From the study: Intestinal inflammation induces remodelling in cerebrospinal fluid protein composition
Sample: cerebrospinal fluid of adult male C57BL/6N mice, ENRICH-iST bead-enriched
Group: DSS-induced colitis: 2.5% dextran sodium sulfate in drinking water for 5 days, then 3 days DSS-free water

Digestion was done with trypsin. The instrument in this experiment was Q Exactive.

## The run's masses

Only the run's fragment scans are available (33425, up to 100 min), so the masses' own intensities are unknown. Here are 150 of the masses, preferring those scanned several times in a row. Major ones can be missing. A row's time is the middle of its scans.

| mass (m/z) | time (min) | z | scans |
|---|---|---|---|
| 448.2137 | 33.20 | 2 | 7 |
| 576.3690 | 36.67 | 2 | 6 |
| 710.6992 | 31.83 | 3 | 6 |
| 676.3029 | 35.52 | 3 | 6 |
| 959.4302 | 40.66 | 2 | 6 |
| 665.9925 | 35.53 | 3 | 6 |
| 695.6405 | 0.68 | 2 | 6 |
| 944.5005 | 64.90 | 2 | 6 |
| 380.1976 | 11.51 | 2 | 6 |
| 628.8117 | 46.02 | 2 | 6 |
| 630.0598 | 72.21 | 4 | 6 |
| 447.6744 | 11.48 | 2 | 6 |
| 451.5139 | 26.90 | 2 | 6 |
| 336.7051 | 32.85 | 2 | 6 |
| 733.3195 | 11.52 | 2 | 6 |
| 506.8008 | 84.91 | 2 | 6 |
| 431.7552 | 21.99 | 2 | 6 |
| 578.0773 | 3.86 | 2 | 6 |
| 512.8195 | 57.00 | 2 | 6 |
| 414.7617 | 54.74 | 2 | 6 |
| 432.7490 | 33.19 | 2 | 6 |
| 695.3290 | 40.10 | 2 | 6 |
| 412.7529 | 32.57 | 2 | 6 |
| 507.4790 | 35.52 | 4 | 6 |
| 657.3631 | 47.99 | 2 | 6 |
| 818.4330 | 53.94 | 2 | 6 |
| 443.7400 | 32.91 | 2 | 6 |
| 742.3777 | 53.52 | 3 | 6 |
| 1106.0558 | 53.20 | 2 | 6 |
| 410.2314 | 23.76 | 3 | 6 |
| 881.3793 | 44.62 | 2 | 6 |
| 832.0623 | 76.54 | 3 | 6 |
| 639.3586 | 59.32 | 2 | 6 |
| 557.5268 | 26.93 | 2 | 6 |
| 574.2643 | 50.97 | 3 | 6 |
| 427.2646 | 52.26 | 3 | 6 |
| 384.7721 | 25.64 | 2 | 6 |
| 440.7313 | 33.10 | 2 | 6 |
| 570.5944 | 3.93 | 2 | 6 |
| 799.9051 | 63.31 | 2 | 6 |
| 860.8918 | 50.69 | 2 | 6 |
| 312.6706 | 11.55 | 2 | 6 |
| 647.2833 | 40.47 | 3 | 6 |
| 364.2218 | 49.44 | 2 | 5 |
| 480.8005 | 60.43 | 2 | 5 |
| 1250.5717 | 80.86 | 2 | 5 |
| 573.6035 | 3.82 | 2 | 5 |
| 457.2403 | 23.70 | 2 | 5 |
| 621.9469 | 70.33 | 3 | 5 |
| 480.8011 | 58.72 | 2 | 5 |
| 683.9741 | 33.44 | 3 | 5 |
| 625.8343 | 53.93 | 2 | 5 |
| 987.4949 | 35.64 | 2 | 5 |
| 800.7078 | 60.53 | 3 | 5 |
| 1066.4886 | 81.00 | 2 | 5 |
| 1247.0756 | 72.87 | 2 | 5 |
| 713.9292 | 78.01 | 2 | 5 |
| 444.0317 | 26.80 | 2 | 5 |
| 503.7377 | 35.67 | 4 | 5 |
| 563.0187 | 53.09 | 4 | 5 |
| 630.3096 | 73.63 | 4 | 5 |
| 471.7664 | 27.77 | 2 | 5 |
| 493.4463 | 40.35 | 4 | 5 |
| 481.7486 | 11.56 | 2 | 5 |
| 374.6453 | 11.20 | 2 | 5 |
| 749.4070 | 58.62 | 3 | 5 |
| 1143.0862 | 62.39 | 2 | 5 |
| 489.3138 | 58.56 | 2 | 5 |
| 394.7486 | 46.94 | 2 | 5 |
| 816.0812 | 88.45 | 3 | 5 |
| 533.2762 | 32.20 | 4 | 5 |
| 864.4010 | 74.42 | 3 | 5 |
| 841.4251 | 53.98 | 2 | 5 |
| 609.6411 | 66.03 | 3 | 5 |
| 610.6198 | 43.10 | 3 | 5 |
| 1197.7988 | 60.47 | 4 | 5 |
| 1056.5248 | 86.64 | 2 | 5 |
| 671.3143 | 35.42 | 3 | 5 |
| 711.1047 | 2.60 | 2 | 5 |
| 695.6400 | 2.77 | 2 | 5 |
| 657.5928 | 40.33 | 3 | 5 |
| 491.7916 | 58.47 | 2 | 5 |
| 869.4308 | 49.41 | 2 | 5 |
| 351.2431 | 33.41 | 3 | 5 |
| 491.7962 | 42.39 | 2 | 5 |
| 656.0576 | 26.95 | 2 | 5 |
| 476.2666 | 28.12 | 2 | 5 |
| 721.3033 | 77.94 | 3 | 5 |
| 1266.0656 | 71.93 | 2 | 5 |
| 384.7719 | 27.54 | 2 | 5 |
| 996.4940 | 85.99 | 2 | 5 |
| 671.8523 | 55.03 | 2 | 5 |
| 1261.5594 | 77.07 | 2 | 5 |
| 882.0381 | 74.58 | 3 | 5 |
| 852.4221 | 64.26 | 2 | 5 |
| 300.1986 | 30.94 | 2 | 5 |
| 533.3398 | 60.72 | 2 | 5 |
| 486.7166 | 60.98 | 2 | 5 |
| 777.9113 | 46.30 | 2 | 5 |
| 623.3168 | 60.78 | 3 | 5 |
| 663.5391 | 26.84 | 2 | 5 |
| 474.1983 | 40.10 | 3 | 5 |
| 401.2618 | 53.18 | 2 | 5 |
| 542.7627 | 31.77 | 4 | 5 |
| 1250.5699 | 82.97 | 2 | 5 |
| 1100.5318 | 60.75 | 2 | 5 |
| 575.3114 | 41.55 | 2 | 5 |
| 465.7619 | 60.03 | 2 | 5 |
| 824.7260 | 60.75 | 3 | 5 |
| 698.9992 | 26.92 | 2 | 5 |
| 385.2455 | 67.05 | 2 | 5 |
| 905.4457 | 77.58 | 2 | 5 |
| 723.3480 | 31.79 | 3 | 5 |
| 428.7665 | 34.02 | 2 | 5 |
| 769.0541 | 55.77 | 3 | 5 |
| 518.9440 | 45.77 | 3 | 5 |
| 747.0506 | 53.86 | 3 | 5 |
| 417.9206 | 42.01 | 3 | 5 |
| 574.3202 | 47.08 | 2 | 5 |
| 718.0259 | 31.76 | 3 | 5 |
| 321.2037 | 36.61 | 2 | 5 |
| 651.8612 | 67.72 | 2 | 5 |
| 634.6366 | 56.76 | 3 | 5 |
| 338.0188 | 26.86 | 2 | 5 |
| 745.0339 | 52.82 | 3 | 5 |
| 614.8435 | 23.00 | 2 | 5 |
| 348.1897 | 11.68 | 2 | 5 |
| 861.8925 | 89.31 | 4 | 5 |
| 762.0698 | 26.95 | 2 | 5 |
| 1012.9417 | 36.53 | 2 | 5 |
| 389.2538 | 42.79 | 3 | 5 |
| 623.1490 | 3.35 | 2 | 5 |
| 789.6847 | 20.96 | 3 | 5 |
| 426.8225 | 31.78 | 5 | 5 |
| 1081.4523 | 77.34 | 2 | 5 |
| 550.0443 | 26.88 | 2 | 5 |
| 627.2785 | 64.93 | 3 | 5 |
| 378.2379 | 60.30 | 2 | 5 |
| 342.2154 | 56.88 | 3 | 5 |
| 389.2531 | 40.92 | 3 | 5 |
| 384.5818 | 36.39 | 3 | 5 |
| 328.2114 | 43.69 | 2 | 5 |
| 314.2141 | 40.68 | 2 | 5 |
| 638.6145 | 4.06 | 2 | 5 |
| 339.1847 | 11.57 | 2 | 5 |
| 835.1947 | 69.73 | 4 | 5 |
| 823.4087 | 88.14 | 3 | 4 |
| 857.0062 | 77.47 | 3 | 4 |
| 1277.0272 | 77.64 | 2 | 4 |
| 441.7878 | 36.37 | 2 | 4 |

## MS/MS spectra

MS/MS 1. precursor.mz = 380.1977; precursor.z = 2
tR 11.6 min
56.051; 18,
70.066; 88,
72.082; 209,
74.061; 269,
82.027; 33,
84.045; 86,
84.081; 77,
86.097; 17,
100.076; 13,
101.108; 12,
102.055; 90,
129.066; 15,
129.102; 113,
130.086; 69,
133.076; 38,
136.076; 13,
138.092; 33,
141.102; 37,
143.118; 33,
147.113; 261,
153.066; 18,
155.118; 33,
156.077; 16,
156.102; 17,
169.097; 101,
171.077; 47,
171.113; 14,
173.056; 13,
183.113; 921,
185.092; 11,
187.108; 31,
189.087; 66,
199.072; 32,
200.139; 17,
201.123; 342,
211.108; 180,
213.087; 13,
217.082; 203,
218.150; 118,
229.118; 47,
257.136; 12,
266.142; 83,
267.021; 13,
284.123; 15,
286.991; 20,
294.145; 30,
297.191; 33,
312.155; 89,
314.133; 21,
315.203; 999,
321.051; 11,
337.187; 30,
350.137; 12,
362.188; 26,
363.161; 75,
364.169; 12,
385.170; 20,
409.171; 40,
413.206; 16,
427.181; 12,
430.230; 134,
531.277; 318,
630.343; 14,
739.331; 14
Assignments:
147.11 y1
218.15 y2
315.20 y3
430.23 y4
531.28 y5
266.14 y5++
630.34 y6
229.12 b2
129.10 y1-H2O
130.09 y1-NH3
200.14 y2-H2O
297.19 y3-H2O
413.21 y4-NH3
257.14 y5-H2O++
211.11 b2-H2O
312.16 b3-H2O
427.18 b4-H2O
102.06 a1
201.12 a2
141.10 internal PA-CO
169.10 internal PA
185.09 internal DP-CO
189.09 internal TD-CO
199.07 internal TD-H2O
213.09 internal DP
217.08 internal TD
284.12 internal DPA
314.13 internal TDP
385.17 internal TDPA
70.07 immonium P
72.08 immonium V
74.06 immonium T
84.05 immonium E-H2O
84.08 immonium K-NH3
101.11 immonium K
Likeliest peptide: EVTDPAK
Estimated probability: 0.99
From: Alpha-2-HS-glycoprotein (Ahsg, P29699)

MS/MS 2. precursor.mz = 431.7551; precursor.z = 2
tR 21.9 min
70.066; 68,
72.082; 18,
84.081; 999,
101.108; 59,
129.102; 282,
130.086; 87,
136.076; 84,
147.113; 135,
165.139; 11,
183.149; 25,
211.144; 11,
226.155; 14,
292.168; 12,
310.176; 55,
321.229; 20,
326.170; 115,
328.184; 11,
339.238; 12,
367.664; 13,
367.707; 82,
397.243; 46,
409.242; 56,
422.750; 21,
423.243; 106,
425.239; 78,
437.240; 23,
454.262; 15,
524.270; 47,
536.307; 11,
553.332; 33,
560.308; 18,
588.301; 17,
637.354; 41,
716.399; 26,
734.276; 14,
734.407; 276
Assignments:
147.11 y1
310.18 y2
409.24 y3
524.27 y4
637.35 y5
734.41 y6
367.71 y6++
226.16 b2
339.24 b3
454.26 b4
553.33 b5
716.40 b6
129.10 y1-H2O
130.09 y1-NH3
321.23 b3-H2O
437.24 b4-NH3
536.31 b5-NH3
101.11 a1
422.75 p-H2O++
423.24 p-NH3++
183.15 internal PL-CO
211.14 internal PL
326.17 internal PLD
328.18 internal LDV
425.24 internal PLDV
588.30 internal PLDVY
70.07 immonium P
72.08 immonium V
84.08 immonium K-NH3
136.08 immonium Y
Likeliest peptide: KPLDVYK
Estimated probability: 0.99
From: Autotaxin (Enpp2, Q9R1E6)

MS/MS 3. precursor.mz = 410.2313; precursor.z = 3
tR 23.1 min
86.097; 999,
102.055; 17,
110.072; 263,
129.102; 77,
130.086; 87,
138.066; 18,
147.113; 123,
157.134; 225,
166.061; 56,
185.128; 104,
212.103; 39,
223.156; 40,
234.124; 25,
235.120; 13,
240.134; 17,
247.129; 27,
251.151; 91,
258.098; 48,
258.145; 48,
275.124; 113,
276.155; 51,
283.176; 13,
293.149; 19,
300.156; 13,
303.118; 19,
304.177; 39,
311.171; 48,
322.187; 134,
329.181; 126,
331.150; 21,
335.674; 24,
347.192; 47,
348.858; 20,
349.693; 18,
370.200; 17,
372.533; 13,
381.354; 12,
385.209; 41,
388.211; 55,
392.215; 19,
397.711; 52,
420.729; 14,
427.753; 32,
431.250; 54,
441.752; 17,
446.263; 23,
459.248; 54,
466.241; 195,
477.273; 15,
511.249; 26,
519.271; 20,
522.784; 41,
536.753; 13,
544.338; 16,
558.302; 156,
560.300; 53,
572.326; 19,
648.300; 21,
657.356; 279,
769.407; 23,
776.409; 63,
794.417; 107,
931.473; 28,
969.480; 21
Assignments:
147.11 y1
276.16 y2
347.19 y3
446.26 y4
560.30 y5
657.36 y6
329.18 y6++
794.42 y7
397.71 y7++
931.47 y8
466.24 y8++
522.78 y9++
348.86 y9+++
558.30 y10++
185.13 b2
572.33 b5
392.22 b7++
441.75 b8++
477.27 b9++
129.10 y1-H2O
130.09 y1-NH3
258.15 y2-H2O
776.41 y7-H2O
157.13 a2
544.34 a5
212.10 internal PN
223.16 internal IH-CO
235.12 internal HP
247.13 internal HH-CO
251.15 internal IH
275.12 internal HH
300.16 internal VAE
311.17 internal PNV
322.19 internal AIH
388.21 internal IHH
459.25 internal AIHH
511.25 internal PNVAE
86.10 immonium L/I
102.06 immonium E
110.07 immonium H
Likeliest peptide: IAIHHPNVAEK
Estimated probability: 0.99
From: Protease 1 (P15636, Achromobacter lyticus), a common contaminant

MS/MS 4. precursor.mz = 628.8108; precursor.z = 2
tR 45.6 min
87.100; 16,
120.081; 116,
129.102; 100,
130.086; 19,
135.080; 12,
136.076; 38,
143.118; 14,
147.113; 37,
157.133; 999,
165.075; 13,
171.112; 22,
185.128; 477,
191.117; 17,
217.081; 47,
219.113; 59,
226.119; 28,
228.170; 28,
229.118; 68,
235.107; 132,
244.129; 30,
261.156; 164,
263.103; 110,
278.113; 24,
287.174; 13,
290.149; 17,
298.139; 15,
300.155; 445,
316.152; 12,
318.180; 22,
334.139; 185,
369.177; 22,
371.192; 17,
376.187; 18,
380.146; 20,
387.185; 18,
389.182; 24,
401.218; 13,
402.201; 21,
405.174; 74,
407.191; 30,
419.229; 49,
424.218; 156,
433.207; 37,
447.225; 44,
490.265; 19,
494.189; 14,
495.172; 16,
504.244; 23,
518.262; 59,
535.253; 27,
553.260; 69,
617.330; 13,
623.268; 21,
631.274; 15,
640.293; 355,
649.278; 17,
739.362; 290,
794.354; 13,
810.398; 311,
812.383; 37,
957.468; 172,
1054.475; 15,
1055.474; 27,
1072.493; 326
Assignments:
147.11 y1
261.16 y2
424.22 y3
553.26 y4
640.29 y5
739.36 y6
810.40 y7
957.47 y8
1072.49 y9
185.13 b2
300.16 b3
447.23 b4
518.26 b5
617.33 b6
129.10 y1-H2O
130.09 y1-NH3
244.13 y2-NH3
407.19 y3-NH3
535.25 y4-H2O
623.27 y5-NH3
1054.48 y9-H2O
1055.47 y9-NH3
157.13 a2
419.23 a4
490.27 a5
143.12 internal AV-CO
171.11 internal AV
191.12 internal FA-CO
217.08 internal SE
219.11 internal FA
229.12 internal LD
235.11 internal DF-CO
263.10 internal DF
278.11 internal YN
298.14 internal VSE-H2O
316.15 internal VSE
318.18 internal FAV
334.14 internal DFA
376.19 internal LDF
380.15 internal SEY
387.19 internal AVSE
433.21 internal DFAV
494.19 internal SEYN
120.08 immonium F
136.08 immonium Y
Likeliest peptide: ALDFAVSEYNK
Estimated probability: 0.99
From: Cystatin-C (Cst3, P21460)

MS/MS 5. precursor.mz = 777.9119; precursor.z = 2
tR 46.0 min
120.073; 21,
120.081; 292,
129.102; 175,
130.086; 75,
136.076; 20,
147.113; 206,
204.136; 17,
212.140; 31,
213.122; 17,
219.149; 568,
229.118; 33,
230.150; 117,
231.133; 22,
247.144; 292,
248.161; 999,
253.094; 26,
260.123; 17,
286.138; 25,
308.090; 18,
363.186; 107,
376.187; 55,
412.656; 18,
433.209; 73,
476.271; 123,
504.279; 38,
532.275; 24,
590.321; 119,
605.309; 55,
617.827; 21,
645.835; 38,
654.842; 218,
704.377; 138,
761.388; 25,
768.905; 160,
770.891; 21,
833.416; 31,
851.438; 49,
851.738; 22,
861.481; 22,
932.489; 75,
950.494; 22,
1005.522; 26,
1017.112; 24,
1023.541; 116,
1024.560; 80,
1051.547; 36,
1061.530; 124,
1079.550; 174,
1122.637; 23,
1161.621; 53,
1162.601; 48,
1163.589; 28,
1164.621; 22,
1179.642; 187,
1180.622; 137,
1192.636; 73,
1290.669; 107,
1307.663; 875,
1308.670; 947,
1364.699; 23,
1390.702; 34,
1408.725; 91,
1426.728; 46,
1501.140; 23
Assignments:
147.11 y1
248.16 y2
363.19 y3
476.27 y4
605.31 y5
704.38 y6
1023.54 y8
1179.64 y10
590.32 y10++
1308.67 y11
654.84 y11++
247.14 b2
376.19 b3
433.21 b4
532.28 b5
851.44 b7
1079.55 b9
1192.64 b10
1307.66 b11
1408.73 b12
129.10 y1-H2O
130.09 y1-NH3
230.15 y2-H2O
231.13 y2-NH3
1005.52 y8-H2O
1161.62 y10-H2O
1162.60 y10-NH3
1290.67 y11-H2O
645.84 y11-H2O++
932.49 b8-H2O
1061.53 b9-H2O
1390.70 b12-H2O
219.15 a2
504.28 a5
768.91 p-H2O++
229.12 internal VE
286.14 internal VEG
120.08 immonium F
136.08 immonium Y
Likeliest peptide: FVEGVYRVELDTK
Estimated probability: 0.99
From: Transthyretin (Ttr, P07309)

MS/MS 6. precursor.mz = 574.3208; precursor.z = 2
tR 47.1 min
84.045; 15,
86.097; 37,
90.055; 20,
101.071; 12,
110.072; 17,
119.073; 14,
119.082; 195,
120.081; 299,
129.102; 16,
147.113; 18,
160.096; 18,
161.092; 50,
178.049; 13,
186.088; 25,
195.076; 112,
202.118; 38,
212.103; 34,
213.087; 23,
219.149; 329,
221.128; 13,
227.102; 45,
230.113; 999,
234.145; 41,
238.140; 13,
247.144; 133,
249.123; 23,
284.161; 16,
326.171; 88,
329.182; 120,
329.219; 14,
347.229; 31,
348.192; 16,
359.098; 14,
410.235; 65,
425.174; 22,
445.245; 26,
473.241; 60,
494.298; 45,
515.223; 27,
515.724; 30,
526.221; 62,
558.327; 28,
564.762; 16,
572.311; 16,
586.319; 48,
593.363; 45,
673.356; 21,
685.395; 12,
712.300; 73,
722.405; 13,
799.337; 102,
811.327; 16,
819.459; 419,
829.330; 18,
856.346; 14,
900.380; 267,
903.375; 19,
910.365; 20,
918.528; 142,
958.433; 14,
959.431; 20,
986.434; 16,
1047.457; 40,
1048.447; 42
Assignments:
147.11 y1
234.15 y2
347.23 y3
494.30 y4
593.36 y5
722.41 y6
819.46 y7
410.24 y7++
918.53 y8
230.11 b2
329.18 b3
129.10 y1-H2O
329.22 y3-H2O
212.10 b2-H2O
213.09 b2-NH3
202.12 a2
219.15 internal VF-CO
227.10 internal PE
247.14 internal VF
326.17 internal VPE
348.19 internal FLS
473.24 internal PEVF
586.32 internal PEVFL
673.36 internal PEVFLS
84.05 immonium E-H2O
86.10 immonium L/I
101.07 immonium Q
120.08 immonium F
Likeliest peptide: TQVPEVFLSK
Estimated probability: 0.99
From: Vitamin D-binding protein (Gc, P21614)

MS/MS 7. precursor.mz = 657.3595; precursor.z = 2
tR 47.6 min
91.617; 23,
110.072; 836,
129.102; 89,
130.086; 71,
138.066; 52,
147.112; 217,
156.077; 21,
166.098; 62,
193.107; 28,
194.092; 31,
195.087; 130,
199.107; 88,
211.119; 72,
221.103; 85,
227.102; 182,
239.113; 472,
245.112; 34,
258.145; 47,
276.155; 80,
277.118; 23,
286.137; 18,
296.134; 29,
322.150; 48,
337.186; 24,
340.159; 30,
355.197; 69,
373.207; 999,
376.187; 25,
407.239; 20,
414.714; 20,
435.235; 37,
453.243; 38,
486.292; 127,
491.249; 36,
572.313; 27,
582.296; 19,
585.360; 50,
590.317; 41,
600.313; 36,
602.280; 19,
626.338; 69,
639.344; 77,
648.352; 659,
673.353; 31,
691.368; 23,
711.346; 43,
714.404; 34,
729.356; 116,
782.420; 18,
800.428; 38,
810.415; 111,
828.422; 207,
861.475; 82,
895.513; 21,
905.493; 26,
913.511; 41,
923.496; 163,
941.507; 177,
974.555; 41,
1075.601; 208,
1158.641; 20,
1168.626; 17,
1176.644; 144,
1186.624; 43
Assignments:
147.11 y1
276.16 y2
373.21 y3
486.29 y4
585.36 y5
714.40 y6
861.48 y7
974.56 y8
1075.60 y9
1176.64 y10
239.11 b2
340.16 b3
453.24 b4
600.31 b5
729.36 b6
828.42 b7
414.71 b7++
941.51 b8
129.10 y1-H2O
130.09 y1-NH3
258.15 y2-H2O
355.20 y3-H2O
1158.64 y10-H2O
221.10 b2-H2O
322.15 b3-H2O
435.24 b4-H2O
711.35 b6-H2O
810.42 b7-H2O
923.50 b8-H2O
211.12 a2
800.43 a7
913.51 a8
648.35 p-H2O++
199.11 internal PE-CO
227.10 internal PE
277.12 internal FE
376.19 internal FEV
491.25 internal TIFE
110.07 immonium H
Likeliest peptide: HTTIFEVLPEK
Estimated probability: 0.99
From: Serotransferrin (Tf, Q921I1)

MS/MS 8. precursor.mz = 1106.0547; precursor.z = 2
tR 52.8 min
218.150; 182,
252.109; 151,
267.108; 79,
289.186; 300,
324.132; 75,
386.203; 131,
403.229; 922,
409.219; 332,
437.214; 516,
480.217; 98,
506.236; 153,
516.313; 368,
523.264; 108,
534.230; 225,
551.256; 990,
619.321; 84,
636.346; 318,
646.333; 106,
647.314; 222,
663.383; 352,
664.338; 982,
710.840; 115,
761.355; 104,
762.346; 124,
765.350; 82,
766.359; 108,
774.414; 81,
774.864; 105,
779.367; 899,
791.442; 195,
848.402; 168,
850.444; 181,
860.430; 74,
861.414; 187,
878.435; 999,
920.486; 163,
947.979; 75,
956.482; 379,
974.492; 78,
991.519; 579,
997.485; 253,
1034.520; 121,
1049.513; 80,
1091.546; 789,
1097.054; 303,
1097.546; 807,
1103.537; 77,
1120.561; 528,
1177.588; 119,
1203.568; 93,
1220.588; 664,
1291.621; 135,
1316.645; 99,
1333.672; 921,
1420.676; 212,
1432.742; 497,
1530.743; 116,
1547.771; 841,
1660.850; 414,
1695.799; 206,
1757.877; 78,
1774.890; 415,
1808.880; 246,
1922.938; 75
Assignments:
218.15 y2
289.19 y3
403.23 y4
516.31 y5
663.38 y6
791.44 y7
920.49 y8
1034.52 y9
1091.55 y10
1220.59 y11
1333.67 y12
1432.74 y13
1547.77 y14
1660.85 y15
1774.89 y16
956.48 y17++
1049.51 y19++
437.21 b4
551.26 b5
664.34 b6
779.37 b7
878.44 b8
991.52 b9
1120.56 b10
1177.59 b11
1291.62 b12
1420.68 b13
710.84 b13++
774.86 b14++
1695.80 b15
848.40 b15++
1808.88 b16
1922.94 b17
997.49 b18++
386.20 y4-NH3
774.41 y7-NH3
1203.57 y11-NH3
1316.65 y12-NH3
1757.88 y16-NH3
534.23 b5-NH3
646.33 b6-H2O
647.31 b6-NH3
761.36 b7-H2O
762.35 b7-NH3
860.43 b8-H2O
861.41 b8-NH3
974.49 b9-NH3
1103.54 b10-NH3
766.36 b14-NH3++
409.22 a4
523.26 a5
636.35 a6
850.44 a8
1097.05 p-H2O++
1097.55 p-NH3++
252.11 internal HN
267.11 internal EH
324.13 internal GEH
480.22 internal HNID
Likeliest peptide: LGEHNIDVLEGNEQFINAAK
Estimated probability: 0.99
From: Trypsin (P00761, Sus scrofa), a common contaminant

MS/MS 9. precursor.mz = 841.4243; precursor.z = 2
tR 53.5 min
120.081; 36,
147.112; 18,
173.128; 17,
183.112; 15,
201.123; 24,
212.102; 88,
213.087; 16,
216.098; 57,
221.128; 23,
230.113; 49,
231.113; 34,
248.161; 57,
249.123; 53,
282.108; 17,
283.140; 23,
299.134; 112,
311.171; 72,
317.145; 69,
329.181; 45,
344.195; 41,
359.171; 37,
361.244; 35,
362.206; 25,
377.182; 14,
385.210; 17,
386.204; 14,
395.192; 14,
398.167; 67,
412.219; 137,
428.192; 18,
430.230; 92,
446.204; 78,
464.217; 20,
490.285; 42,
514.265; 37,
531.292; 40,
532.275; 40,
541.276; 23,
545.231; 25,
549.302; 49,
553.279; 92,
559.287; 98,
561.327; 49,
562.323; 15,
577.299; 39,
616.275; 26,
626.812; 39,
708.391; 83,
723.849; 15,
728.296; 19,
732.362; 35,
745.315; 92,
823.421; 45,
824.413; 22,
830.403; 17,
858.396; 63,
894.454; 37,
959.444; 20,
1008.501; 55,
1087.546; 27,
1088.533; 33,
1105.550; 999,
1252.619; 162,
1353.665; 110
Assignments:
147.11 y1
248.16 y2
361.24 y3
490.29 y4
561.33 y5
708.39 y6
823.42 y7
894.45 y8
1008.50 y9
1105.55 y10
553.28 y10++
1252.62 y11
626.81 y11++
1353.67 y12
201.12 b2
329.18 b3
430.23 b4
577.30 b5
1087.55 y10-H2O
1088.53 y10-NH3
732.36 y13-H2O++
183.11 b2-H2O
311.17 b3-H2O
559.29 b5-H2O
173.13 a2
549.30 a5
212.10 internal PN
216.10 internal SQ
221.13 internal TF-CO
230.11 internal QT
231.11 internal TF-H2O
249.12 internal TF
283.14 internal PNA
299.13 internal SQT-H2O
317.15 internal SQT
359.17 internal FPN
377.18 internal QTF
398.17 internal PNAD
464.22 internal SQTF
545.23 internal PNADF
616.28 internal PNADFA
120.08 immonium F
Likeliest peptide: LSQTFPNADFAEITK
Estimated probability: 0.99
From: Albumin (Alb, P07724)

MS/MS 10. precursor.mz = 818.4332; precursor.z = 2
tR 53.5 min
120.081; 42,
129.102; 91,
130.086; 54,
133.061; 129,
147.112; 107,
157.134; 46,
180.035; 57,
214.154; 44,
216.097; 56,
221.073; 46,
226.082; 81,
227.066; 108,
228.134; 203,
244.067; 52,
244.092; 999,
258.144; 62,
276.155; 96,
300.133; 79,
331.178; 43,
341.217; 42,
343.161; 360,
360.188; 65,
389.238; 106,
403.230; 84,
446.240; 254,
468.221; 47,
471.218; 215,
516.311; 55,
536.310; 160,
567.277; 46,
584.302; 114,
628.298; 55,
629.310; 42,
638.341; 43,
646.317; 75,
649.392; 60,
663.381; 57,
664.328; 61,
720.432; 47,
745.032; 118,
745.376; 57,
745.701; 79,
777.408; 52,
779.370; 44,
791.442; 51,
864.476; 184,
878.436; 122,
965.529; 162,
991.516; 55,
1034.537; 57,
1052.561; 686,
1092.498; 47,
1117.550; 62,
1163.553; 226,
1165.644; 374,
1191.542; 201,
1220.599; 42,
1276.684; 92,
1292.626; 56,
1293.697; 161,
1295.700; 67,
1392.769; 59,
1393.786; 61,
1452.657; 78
Assignments:
147.11 y1
276.16 y2
389.24 y3
536.31 y4
649.39 y5
720.43 y6
864.48 y8
965.53 y9
1052.56 y10
1165.64 y11
1293.70 y12
1392.77 y13
244.09 b2
343.16 b3
471.22 b4
584.30 b5
129.10 y1-H2O
130.09 y1-NH3
258.14 y2-H2O
1276.68 y12-NH3
226.08 b2-H2O
227.07 b2-NH3
567.28 b5-NH3
216.10 a2
228.13 internal QV
341.22 internal VQI
120.08 immonium F
Likeliest peptide: DQVQISTGSALFIEK
Estimated probability: 0.99
From: Serine protease inhibitor A3N (Serpina3n, Q91WP6)

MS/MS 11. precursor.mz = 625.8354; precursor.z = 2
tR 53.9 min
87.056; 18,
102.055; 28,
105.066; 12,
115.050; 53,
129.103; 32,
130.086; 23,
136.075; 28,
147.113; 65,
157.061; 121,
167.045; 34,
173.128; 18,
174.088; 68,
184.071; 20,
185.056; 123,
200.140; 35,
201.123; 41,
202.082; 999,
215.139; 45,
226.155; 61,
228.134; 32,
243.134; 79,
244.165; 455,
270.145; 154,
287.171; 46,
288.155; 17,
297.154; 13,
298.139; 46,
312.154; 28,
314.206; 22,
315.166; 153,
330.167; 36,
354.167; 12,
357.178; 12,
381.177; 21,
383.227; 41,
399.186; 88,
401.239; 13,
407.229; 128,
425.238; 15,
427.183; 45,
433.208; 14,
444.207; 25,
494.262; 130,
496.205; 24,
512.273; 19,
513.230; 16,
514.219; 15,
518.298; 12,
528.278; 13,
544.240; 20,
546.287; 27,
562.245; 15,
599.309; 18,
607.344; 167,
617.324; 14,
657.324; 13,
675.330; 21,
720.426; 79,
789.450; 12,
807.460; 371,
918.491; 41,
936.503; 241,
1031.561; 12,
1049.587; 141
Assignments:
147.11 y1
244.17 y2
407.23 y3
494.26 y4
607.34 y5
720.43 y6
807.46 y7
936.50 y8
1049.59 y9
202.08 b2
315.17 b3
444.21 b4
129.10 y1-H2O
130.09 y1-NH3
226.16 y2-H2O
789.45 y7-H2O
918.49 y8-H2O
184.07 b2-H2O
185.06 b2-NH3
297.15 b3-H2O
298.14 b3-NH3
427.18 b4-NH3
513.23 b5-H2O
514.22 b5-NH3
174.09 a2
287.17 a3
617.32 p-NH3++
173.13 internal SI-CO
200.14 internal NL-CO
201.12 internal SI
215.14 internal LE-CO
228.13 internal NL
243.13 internal LE
312.15 internal LES-H2O
314.21 internal SIL
330.17 internal LES
357.18 internal NLE
401.24 internal SILS
87.06 immonium N
102.06 immonium E
136.08 immonium Y
Likeliest peptide: SNLESILSYPK
Estimated probability: 0.99
From: Plasma protease C1 inhibitor (Serping1, P97290)

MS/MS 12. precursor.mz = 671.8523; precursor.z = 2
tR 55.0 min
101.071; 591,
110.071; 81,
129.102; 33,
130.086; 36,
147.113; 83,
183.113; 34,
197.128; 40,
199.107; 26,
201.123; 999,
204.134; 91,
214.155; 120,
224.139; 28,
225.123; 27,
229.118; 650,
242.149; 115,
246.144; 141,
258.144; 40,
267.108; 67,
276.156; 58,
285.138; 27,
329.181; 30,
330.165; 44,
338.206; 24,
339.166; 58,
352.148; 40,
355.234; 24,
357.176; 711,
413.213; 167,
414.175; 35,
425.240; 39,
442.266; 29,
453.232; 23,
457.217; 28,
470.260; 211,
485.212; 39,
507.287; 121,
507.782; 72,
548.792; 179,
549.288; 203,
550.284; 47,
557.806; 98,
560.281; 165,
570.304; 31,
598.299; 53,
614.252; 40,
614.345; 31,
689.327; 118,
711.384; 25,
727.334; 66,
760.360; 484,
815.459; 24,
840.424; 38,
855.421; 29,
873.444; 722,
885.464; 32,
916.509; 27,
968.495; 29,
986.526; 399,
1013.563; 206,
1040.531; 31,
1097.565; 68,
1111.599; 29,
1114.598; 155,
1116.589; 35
Assignments:
147.11 y1
276.16 y2
413.21 y3
560.28 y4
689.33 y5
760.36 y6
873.44 y7
986.53 y8
614.35 y10++
229.12 b2
357.18 b3
470.26 b4
129.10 y1-H2O
130.09 y1-NH3
258.14 y2-H2O
1097.57 y9-NH3
548.79 y9-H2O++
549.29 y9-NH3++
339.17 b3-H2O
453.23 b4-NH3
201.12 a2
329.18 a3
442.27 a4
214.16 internal LQ-CO
242.15 internal LQ
267.11 internal HE
355.23 internal LQI
414.18 internal EFH
485.21 internal AEFH
101.07 immonium Q
110.07 immonium H
Likeliest peptide: DLQILAEFHEK
Estimated probability: 0.99
From: Serine protease inhibitor A3K (Serpina3k, P07759) (or a close relative)

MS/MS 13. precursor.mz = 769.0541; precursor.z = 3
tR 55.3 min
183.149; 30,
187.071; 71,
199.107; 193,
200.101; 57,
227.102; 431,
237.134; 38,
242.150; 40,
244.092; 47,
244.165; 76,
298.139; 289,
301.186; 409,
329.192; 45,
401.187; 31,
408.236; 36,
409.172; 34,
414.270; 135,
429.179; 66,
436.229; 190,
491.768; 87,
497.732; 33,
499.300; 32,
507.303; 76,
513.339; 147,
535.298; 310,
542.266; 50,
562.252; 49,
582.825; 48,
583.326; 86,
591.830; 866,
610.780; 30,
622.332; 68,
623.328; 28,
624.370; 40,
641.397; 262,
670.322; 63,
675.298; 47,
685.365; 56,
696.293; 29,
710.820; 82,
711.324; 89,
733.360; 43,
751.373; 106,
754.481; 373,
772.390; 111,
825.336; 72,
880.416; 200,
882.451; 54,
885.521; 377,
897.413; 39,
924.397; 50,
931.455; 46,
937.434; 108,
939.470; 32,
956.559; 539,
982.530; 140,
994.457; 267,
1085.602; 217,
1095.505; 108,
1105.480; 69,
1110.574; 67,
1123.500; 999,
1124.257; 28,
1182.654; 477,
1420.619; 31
Assignments:
244.17 y2
301.19 y3
414.27 y4
513.34 y5
641.40 y6
754.48 y7
885.52 y8
956.56 y9
1085.60 y10
1182.65 y11
591.83 y11++
200.10 b2
436.23 b4
535.30 b5
622.33 b6
751.37 b7
880.42 b8
937.43 b9
994.46 b10
497.73 b10++
1123.50 b11
562.25 b11++
610.78 b12++
675.30 b13++
710.82 b14++
624.37 y6-NH3
582.83 y11-H2O++
733.36 b7-H2O
1105.48 b11-H2O
408.24 a4
507.30 a5
1095.51 a11
187.07 internal EG
199.11 internal EP-CO
227.10 internal EP
237.13 internal VH
242.15 internal LQ
244.09 internal EGG
298.14 internal PEA
429.18 internal PEAM
542.27 internal PEAML
670.32 internal PEAMLQ
711.32 b14++ isotope
Likeliest peptide: AQVHVSEEGGEPEAMLQVLGPK
Estimated probability: 0.99
From: Gelsolin (Gsn, P13020)

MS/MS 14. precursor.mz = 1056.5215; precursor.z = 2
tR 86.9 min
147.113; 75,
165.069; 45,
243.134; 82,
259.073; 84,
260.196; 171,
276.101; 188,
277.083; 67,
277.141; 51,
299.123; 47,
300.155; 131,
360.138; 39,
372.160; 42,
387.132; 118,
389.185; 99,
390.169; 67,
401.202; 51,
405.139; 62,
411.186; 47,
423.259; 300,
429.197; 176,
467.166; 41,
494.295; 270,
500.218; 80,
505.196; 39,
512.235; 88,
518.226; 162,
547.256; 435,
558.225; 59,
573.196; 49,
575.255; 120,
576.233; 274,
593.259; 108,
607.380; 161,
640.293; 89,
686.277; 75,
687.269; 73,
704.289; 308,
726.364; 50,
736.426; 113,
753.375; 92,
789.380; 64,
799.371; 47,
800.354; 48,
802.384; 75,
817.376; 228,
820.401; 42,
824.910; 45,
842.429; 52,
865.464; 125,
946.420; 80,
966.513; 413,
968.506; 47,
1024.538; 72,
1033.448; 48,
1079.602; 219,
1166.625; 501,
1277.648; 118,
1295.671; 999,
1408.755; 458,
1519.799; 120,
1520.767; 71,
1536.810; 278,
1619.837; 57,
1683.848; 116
Assignments:
147.11 y1
260.20 y2
423.26 y3
494.30 y4
607.38 y5
736.43 y6
865.46 y7
966.51 y8
1079.60 y9
1166.63 y10
1295.67 y11
1408.76 y12
1536.81 y13
1683.85 y14
842.43 y14++
300.16 b3
429.20 b4
576.23 b5
704.29 b6
817.38 b7
946.42 b8
1033.45 b9
1519.80 y13-NH3
411.19 b4-H2O
512.24 b5-CH4SO
558.23 b5-H2O
640.29 b6-CH4SO
686.28 b6-H2O
687.27 b6-NH3
753.38 b7-CH4SO
799.37 b7-H2O
800.35 b7-NH3
401.20 a4
789.38 a7
243.13 internal LE
259.07 internal EM(+15.99)-H2O
276.10 internal M(+15.99)Q
277.08 internal EM(+15.99)
360.14 internal TEE
372.16 internal LEM(+15.99)-H2O
389.19 internal M(+15.99)QI
390.17 internal LEM(+15.99)
505.20 internal DLEM(+15.99)
518.23 internal LEM(+15.99)Q
Likeliest peptide: ADLEM(+15.99)QIESLTEELAYLK
Estimated probability: 0.99
From: Keratin, type I cytoskeletal 10 (KRT10, P13645, Homo sapiens) (or a close relative), a common contaminant

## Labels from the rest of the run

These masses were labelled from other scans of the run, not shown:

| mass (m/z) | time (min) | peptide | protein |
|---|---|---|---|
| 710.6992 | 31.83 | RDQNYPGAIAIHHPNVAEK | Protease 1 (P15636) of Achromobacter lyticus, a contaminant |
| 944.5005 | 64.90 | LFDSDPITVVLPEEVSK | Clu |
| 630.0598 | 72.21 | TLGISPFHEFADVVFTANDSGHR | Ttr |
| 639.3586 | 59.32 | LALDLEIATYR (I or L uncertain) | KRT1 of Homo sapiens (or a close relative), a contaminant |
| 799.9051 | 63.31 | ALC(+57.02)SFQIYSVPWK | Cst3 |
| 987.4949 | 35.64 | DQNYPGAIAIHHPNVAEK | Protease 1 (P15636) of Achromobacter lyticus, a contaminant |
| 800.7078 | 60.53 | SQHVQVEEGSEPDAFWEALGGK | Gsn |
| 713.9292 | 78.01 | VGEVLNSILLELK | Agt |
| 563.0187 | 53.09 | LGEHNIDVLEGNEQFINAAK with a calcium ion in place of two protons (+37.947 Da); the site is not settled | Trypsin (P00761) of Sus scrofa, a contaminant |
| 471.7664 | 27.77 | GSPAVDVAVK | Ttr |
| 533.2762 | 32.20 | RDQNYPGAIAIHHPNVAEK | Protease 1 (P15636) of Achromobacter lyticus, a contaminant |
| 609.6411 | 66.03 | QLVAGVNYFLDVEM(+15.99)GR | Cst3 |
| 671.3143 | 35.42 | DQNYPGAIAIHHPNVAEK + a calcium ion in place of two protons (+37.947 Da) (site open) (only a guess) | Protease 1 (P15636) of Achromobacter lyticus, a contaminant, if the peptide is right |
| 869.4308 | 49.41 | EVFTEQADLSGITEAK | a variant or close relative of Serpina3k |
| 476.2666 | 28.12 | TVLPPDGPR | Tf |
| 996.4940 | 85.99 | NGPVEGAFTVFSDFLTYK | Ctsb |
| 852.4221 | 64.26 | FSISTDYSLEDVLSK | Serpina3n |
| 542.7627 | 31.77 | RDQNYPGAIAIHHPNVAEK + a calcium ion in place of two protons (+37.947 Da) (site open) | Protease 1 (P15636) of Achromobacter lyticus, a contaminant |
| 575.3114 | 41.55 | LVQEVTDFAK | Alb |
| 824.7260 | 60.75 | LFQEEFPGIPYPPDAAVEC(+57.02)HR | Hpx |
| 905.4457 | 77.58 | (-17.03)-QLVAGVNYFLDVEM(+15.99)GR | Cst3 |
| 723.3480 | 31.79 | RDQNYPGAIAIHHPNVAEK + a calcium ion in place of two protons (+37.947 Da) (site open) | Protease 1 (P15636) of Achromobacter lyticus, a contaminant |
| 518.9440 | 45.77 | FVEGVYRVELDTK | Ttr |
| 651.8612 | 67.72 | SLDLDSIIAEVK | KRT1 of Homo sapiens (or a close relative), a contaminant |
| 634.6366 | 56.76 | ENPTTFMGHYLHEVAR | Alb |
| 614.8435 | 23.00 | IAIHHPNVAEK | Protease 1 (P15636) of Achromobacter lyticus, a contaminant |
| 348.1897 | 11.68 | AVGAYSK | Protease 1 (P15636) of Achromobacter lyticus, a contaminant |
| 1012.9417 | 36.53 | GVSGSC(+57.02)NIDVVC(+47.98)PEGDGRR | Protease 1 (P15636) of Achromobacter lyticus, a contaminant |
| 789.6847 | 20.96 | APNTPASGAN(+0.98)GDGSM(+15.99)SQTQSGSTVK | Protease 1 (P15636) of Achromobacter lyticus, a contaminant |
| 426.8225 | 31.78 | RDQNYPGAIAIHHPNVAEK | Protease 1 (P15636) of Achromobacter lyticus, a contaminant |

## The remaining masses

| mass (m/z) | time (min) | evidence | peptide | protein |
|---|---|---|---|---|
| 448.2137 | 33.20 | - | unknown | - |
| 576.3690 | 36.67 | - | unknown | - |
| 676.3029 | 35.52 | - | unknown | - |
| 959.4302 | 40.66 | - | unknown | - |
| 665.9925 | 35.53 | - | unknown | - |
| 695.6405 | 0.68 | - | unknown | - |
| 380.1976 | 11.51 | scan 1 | EVTDPAK | Ahsg |
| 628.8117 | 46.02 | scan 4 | ALDFAVSEYNK | Cst3 |
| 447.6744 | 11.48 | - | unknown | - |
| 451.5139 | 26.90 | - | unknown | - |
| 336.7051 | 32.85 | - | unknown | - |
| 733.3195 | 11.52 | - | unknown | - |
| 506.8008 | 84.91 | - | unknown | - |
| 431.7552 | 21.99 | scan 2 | KPLDVYK | Enpp2 |
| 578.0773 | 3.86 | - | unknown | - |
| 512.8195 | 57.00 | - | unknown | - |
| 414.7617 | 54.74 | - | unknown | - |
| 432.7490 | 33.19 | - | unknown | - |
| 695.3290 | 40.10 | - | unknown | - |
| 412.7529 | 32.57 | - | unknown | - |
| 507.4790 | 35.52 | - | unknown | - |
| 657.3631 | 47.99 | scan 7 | HTTIFEVLPEK | Tf |
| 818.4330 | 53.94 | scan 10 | DQVQISTGSALFIEK | Serpina3n |
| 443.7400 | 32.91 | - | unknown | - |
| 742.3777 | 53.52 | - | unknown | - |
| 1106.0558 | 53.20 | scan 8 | LGEHNIDVLEGNEQFINAAK | Trypsin (P00761) of Sus scrofa, a contaminant |
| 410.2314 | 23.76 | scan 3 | IAIHHPNVAEK | Protease 1 (P15636) of Achromobacter lyticus, a contaminant |
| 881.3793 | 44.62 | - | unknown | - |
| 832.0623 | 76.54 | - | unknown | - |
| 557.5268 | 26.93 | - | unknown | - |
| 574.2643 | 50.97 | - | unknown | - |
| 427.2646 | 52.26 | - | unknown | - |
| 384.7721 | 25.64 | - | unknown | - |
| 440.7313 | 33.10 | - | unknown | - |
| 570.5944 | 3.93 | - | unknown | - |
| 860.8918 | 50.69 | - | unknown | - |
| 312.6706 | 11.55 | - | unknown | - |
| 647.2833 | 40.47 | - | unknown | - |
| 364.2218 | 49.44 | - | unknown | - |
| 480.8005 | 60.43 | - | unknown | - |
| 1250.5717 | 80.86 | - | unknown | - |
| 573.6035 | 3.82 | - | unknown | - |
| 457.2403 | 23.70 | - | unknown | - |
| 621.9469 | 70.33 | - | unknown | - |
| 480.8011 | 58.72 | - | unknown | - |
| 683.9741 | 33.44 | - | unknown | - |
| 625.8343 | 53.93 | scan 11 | SNLESILSYPK | Serping1 |
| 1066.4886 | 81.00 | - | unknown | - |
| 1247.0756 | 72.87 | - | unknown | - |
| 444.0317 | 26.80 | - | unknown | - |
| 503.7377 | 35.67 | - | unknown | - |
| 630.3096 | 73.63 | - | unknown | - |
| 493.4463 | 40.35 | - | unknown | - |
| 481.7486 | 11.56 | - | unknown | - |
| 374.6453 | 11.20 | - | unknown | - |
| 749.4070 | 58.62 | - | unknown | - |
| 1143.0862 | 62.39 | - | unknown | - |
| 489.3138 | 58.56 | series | likely a PEG-type polymer or detergent, in a series with steps of C2H4O | - |
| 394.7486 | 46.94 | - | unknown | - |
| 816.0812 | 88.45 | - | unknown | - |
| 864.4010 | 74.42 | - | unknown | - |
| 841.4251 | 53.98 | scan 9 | LSQTFPNADFAEITK | Alb |
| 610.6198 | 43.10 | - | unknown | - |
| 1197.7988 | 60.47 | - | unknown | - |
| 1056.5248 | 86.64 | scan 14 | ADLEM(+15.99)QIESLTEELAYLK | KRT10 of Homo sapiens (or a close relative), a contaminant |
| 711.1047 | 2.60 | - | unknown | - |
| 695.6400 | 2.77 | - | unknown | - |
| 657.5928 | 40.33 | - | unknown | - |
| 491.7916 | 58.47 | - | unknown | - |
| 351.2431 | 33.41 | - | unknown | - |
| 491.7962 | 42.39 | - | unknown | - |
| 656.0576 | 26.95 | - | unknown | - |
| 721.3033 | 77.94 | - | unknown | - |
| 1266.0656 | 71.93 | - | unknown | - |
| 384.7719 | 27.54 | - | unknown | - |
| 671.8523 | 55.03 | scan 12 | DLQILAEFHEK | Serpina3k (or a close relative) |
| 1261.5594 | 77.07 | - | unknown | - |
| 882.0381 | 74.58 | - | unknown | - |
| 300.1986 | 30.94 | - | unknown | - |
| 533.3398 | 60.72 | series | likely a PEG-type polymer or detergent, in a series with steps of C2H4O | - |
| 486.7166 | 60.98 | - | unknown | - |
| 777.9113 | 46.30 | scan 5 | FVEGVYRVELDTK | Ttr |
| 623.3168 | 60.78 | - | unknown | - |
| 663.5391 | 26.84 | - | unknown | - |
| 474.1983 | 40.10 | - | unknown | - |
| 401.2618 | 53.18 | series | likely a PEG-type polymer or detergent, in a series with steps of C2H4O | - |
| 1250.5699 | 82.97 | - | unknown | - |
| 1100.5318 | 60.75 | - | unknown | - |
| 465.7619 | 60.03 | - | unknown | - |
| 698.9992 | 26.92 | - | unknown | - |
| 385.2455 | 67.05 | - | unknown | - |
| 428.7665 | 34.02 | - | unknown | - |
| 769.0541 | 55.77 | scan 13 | AQVHVSEEGGEPEAMLQVLGPK | Gsn |
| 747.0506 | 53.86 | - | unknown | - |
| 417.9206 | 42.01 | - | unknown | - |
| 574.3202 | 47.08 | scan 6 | TQVPEVFLSK | Gc |
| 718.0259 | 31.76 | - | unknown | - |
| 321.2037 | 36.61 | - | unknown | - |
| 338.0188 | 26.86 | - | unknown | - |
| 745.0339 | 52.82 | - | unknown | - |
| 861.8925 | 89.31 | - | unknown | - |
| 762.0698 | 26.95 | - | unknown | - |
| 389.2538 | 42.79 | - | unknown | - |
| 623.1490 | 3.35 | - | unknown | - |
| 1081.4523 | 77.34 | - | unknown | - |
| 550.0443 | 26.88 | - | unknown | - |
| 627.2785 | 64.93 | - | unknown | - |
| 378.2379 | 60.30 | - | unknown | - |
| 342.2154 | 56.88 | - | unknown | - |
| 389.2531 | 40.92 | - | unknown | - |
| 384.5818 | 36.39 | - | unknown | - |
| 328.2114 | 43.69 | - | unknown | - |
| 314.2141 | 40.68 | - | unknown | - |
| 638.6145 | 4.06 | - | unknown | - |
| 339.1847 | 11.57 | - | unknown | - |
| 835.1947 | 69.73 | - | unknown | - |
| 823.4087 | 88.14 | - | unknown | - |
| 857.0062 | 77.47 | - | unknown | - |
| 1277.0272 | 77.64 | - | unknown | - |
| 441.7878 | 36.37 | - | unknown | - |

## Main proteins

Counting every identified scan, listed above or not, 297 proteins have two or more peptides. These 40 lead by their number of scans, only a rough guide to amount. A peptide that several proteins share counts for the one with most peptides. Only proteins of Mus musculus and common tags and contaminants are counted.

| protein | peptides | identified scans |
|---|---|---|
| Protease 1 (P15636, Achromobacter lyticus), a common contaminant | 95 | 408 |
| Cystatin-C (Cst3, P21460) | 16 | 224 |
| Trypsin (P00761, Sus scrofa), a common contaminant | 29 | 187 |
| Autotaxin (Enpp2, Q9R1E6) | 42 | 177 |
| Hemopexin (Hpx, Q91X72) | 29 | 165 |
| Complement C3 (C3, P01027) | 80 | 150 |
| Serotransferrin (Tf, Q921I1) | 40 | 120 |
| Serine protease inhibitor A3N (Serpina3n, Q91WP6) | 30 | 119 |
| Gelsolin (Gsn, P13020) | 45 | 113 |
| Albumin (Alb, P07724) | 31 | 107 |
| Keratin, type II cytoskeletal 1 (KRT1, P04264, Homo sapiens), a common contaminant | 41 | 99 |
| Apolipoprotein E (Apoe, P08226) | 27 | 93 |
| Ceruloplasmin (Cp, Q61147) | 39 | 80 |
| Keratin, type I cytoskeletal 10 (KRT10, P13645, Homo sapiens), a common contaminant | 31 | 79 |
| Transthyretin (Ttr, P07309) | 15 | 75 |
| Serine protease inhibitor A3K (Serpina3k, P07759) | 19 | 74 |
| Fibronectin (Fn1, P11276) | 45 | 67 |
| Clusterin (Clu, Q06890) | 23 | 65 |
| Complement C4-B (C4b, P01029) | 39 | 61 |
| Keratin, type I cytoskeletal 9 (KRT9, P35527, Homo sapiens), a common contaminant | 23 | 61 |
| Alpha-1-antitrypsin 1-5 (Serpina1e, Q00898) | 20 | 59 |
| Keratin, type II cytoskeletal 2 epidermal (KRT2, P35908, Homo sapiens), a common contaminant | 31 | 57 |
| SPARC-like protein 1 (Sparcl1, P70663) | 25 | 56 |
| Amyloid-beta precursor protein (App, P12023) | 24 | 53 |
| Alpha-2-macroglobulin-P (A2m, Q6GQT1) | 36 | 51 |
| Amyloid beta precursor like protein 1 (Aplp1, Q03157) | 19 | 51 |
| Haptoglobin (Hp, Q61646) | 17 | 48 |
| Plasma protease C1 inhibitor (Serping1, P97290) | 13 | 46 |
| Murinoglobulin-1 (Mug1, P28665) | 27 | 41 |
| Secretogranin-1 (Chgb, P16014) | 16 | 41 |
| Secretogranin-3 (Scg3, P47867) | 24 | 40 |
| Kininogen-1 (Kng1, O08677) | 17 | 40 |
| Contactin-1 (Cntn1, P12960) | 25 | 38 |
| Angiotensinogen (Agt, P11859) | 13 | 38 |
| Complement factor H (Cfh, P06909) | 26 | 37 |
| Alpha-2-HS-glycoprotein (Ahsg, P29699) | 13 | 37 |
| Neural cell adhesion molecule 1 (Ncam1, P13595) | 20 | 34 |
| Cathepsin B (Ctsb, P10605) | 14 | 33 |
| Apolipoprotein A-IV (Apoa4, P06728) | 21 | 32 |
| Pigment epithelium-derived factor (Serpinf1, P97298) | 15 | 32 |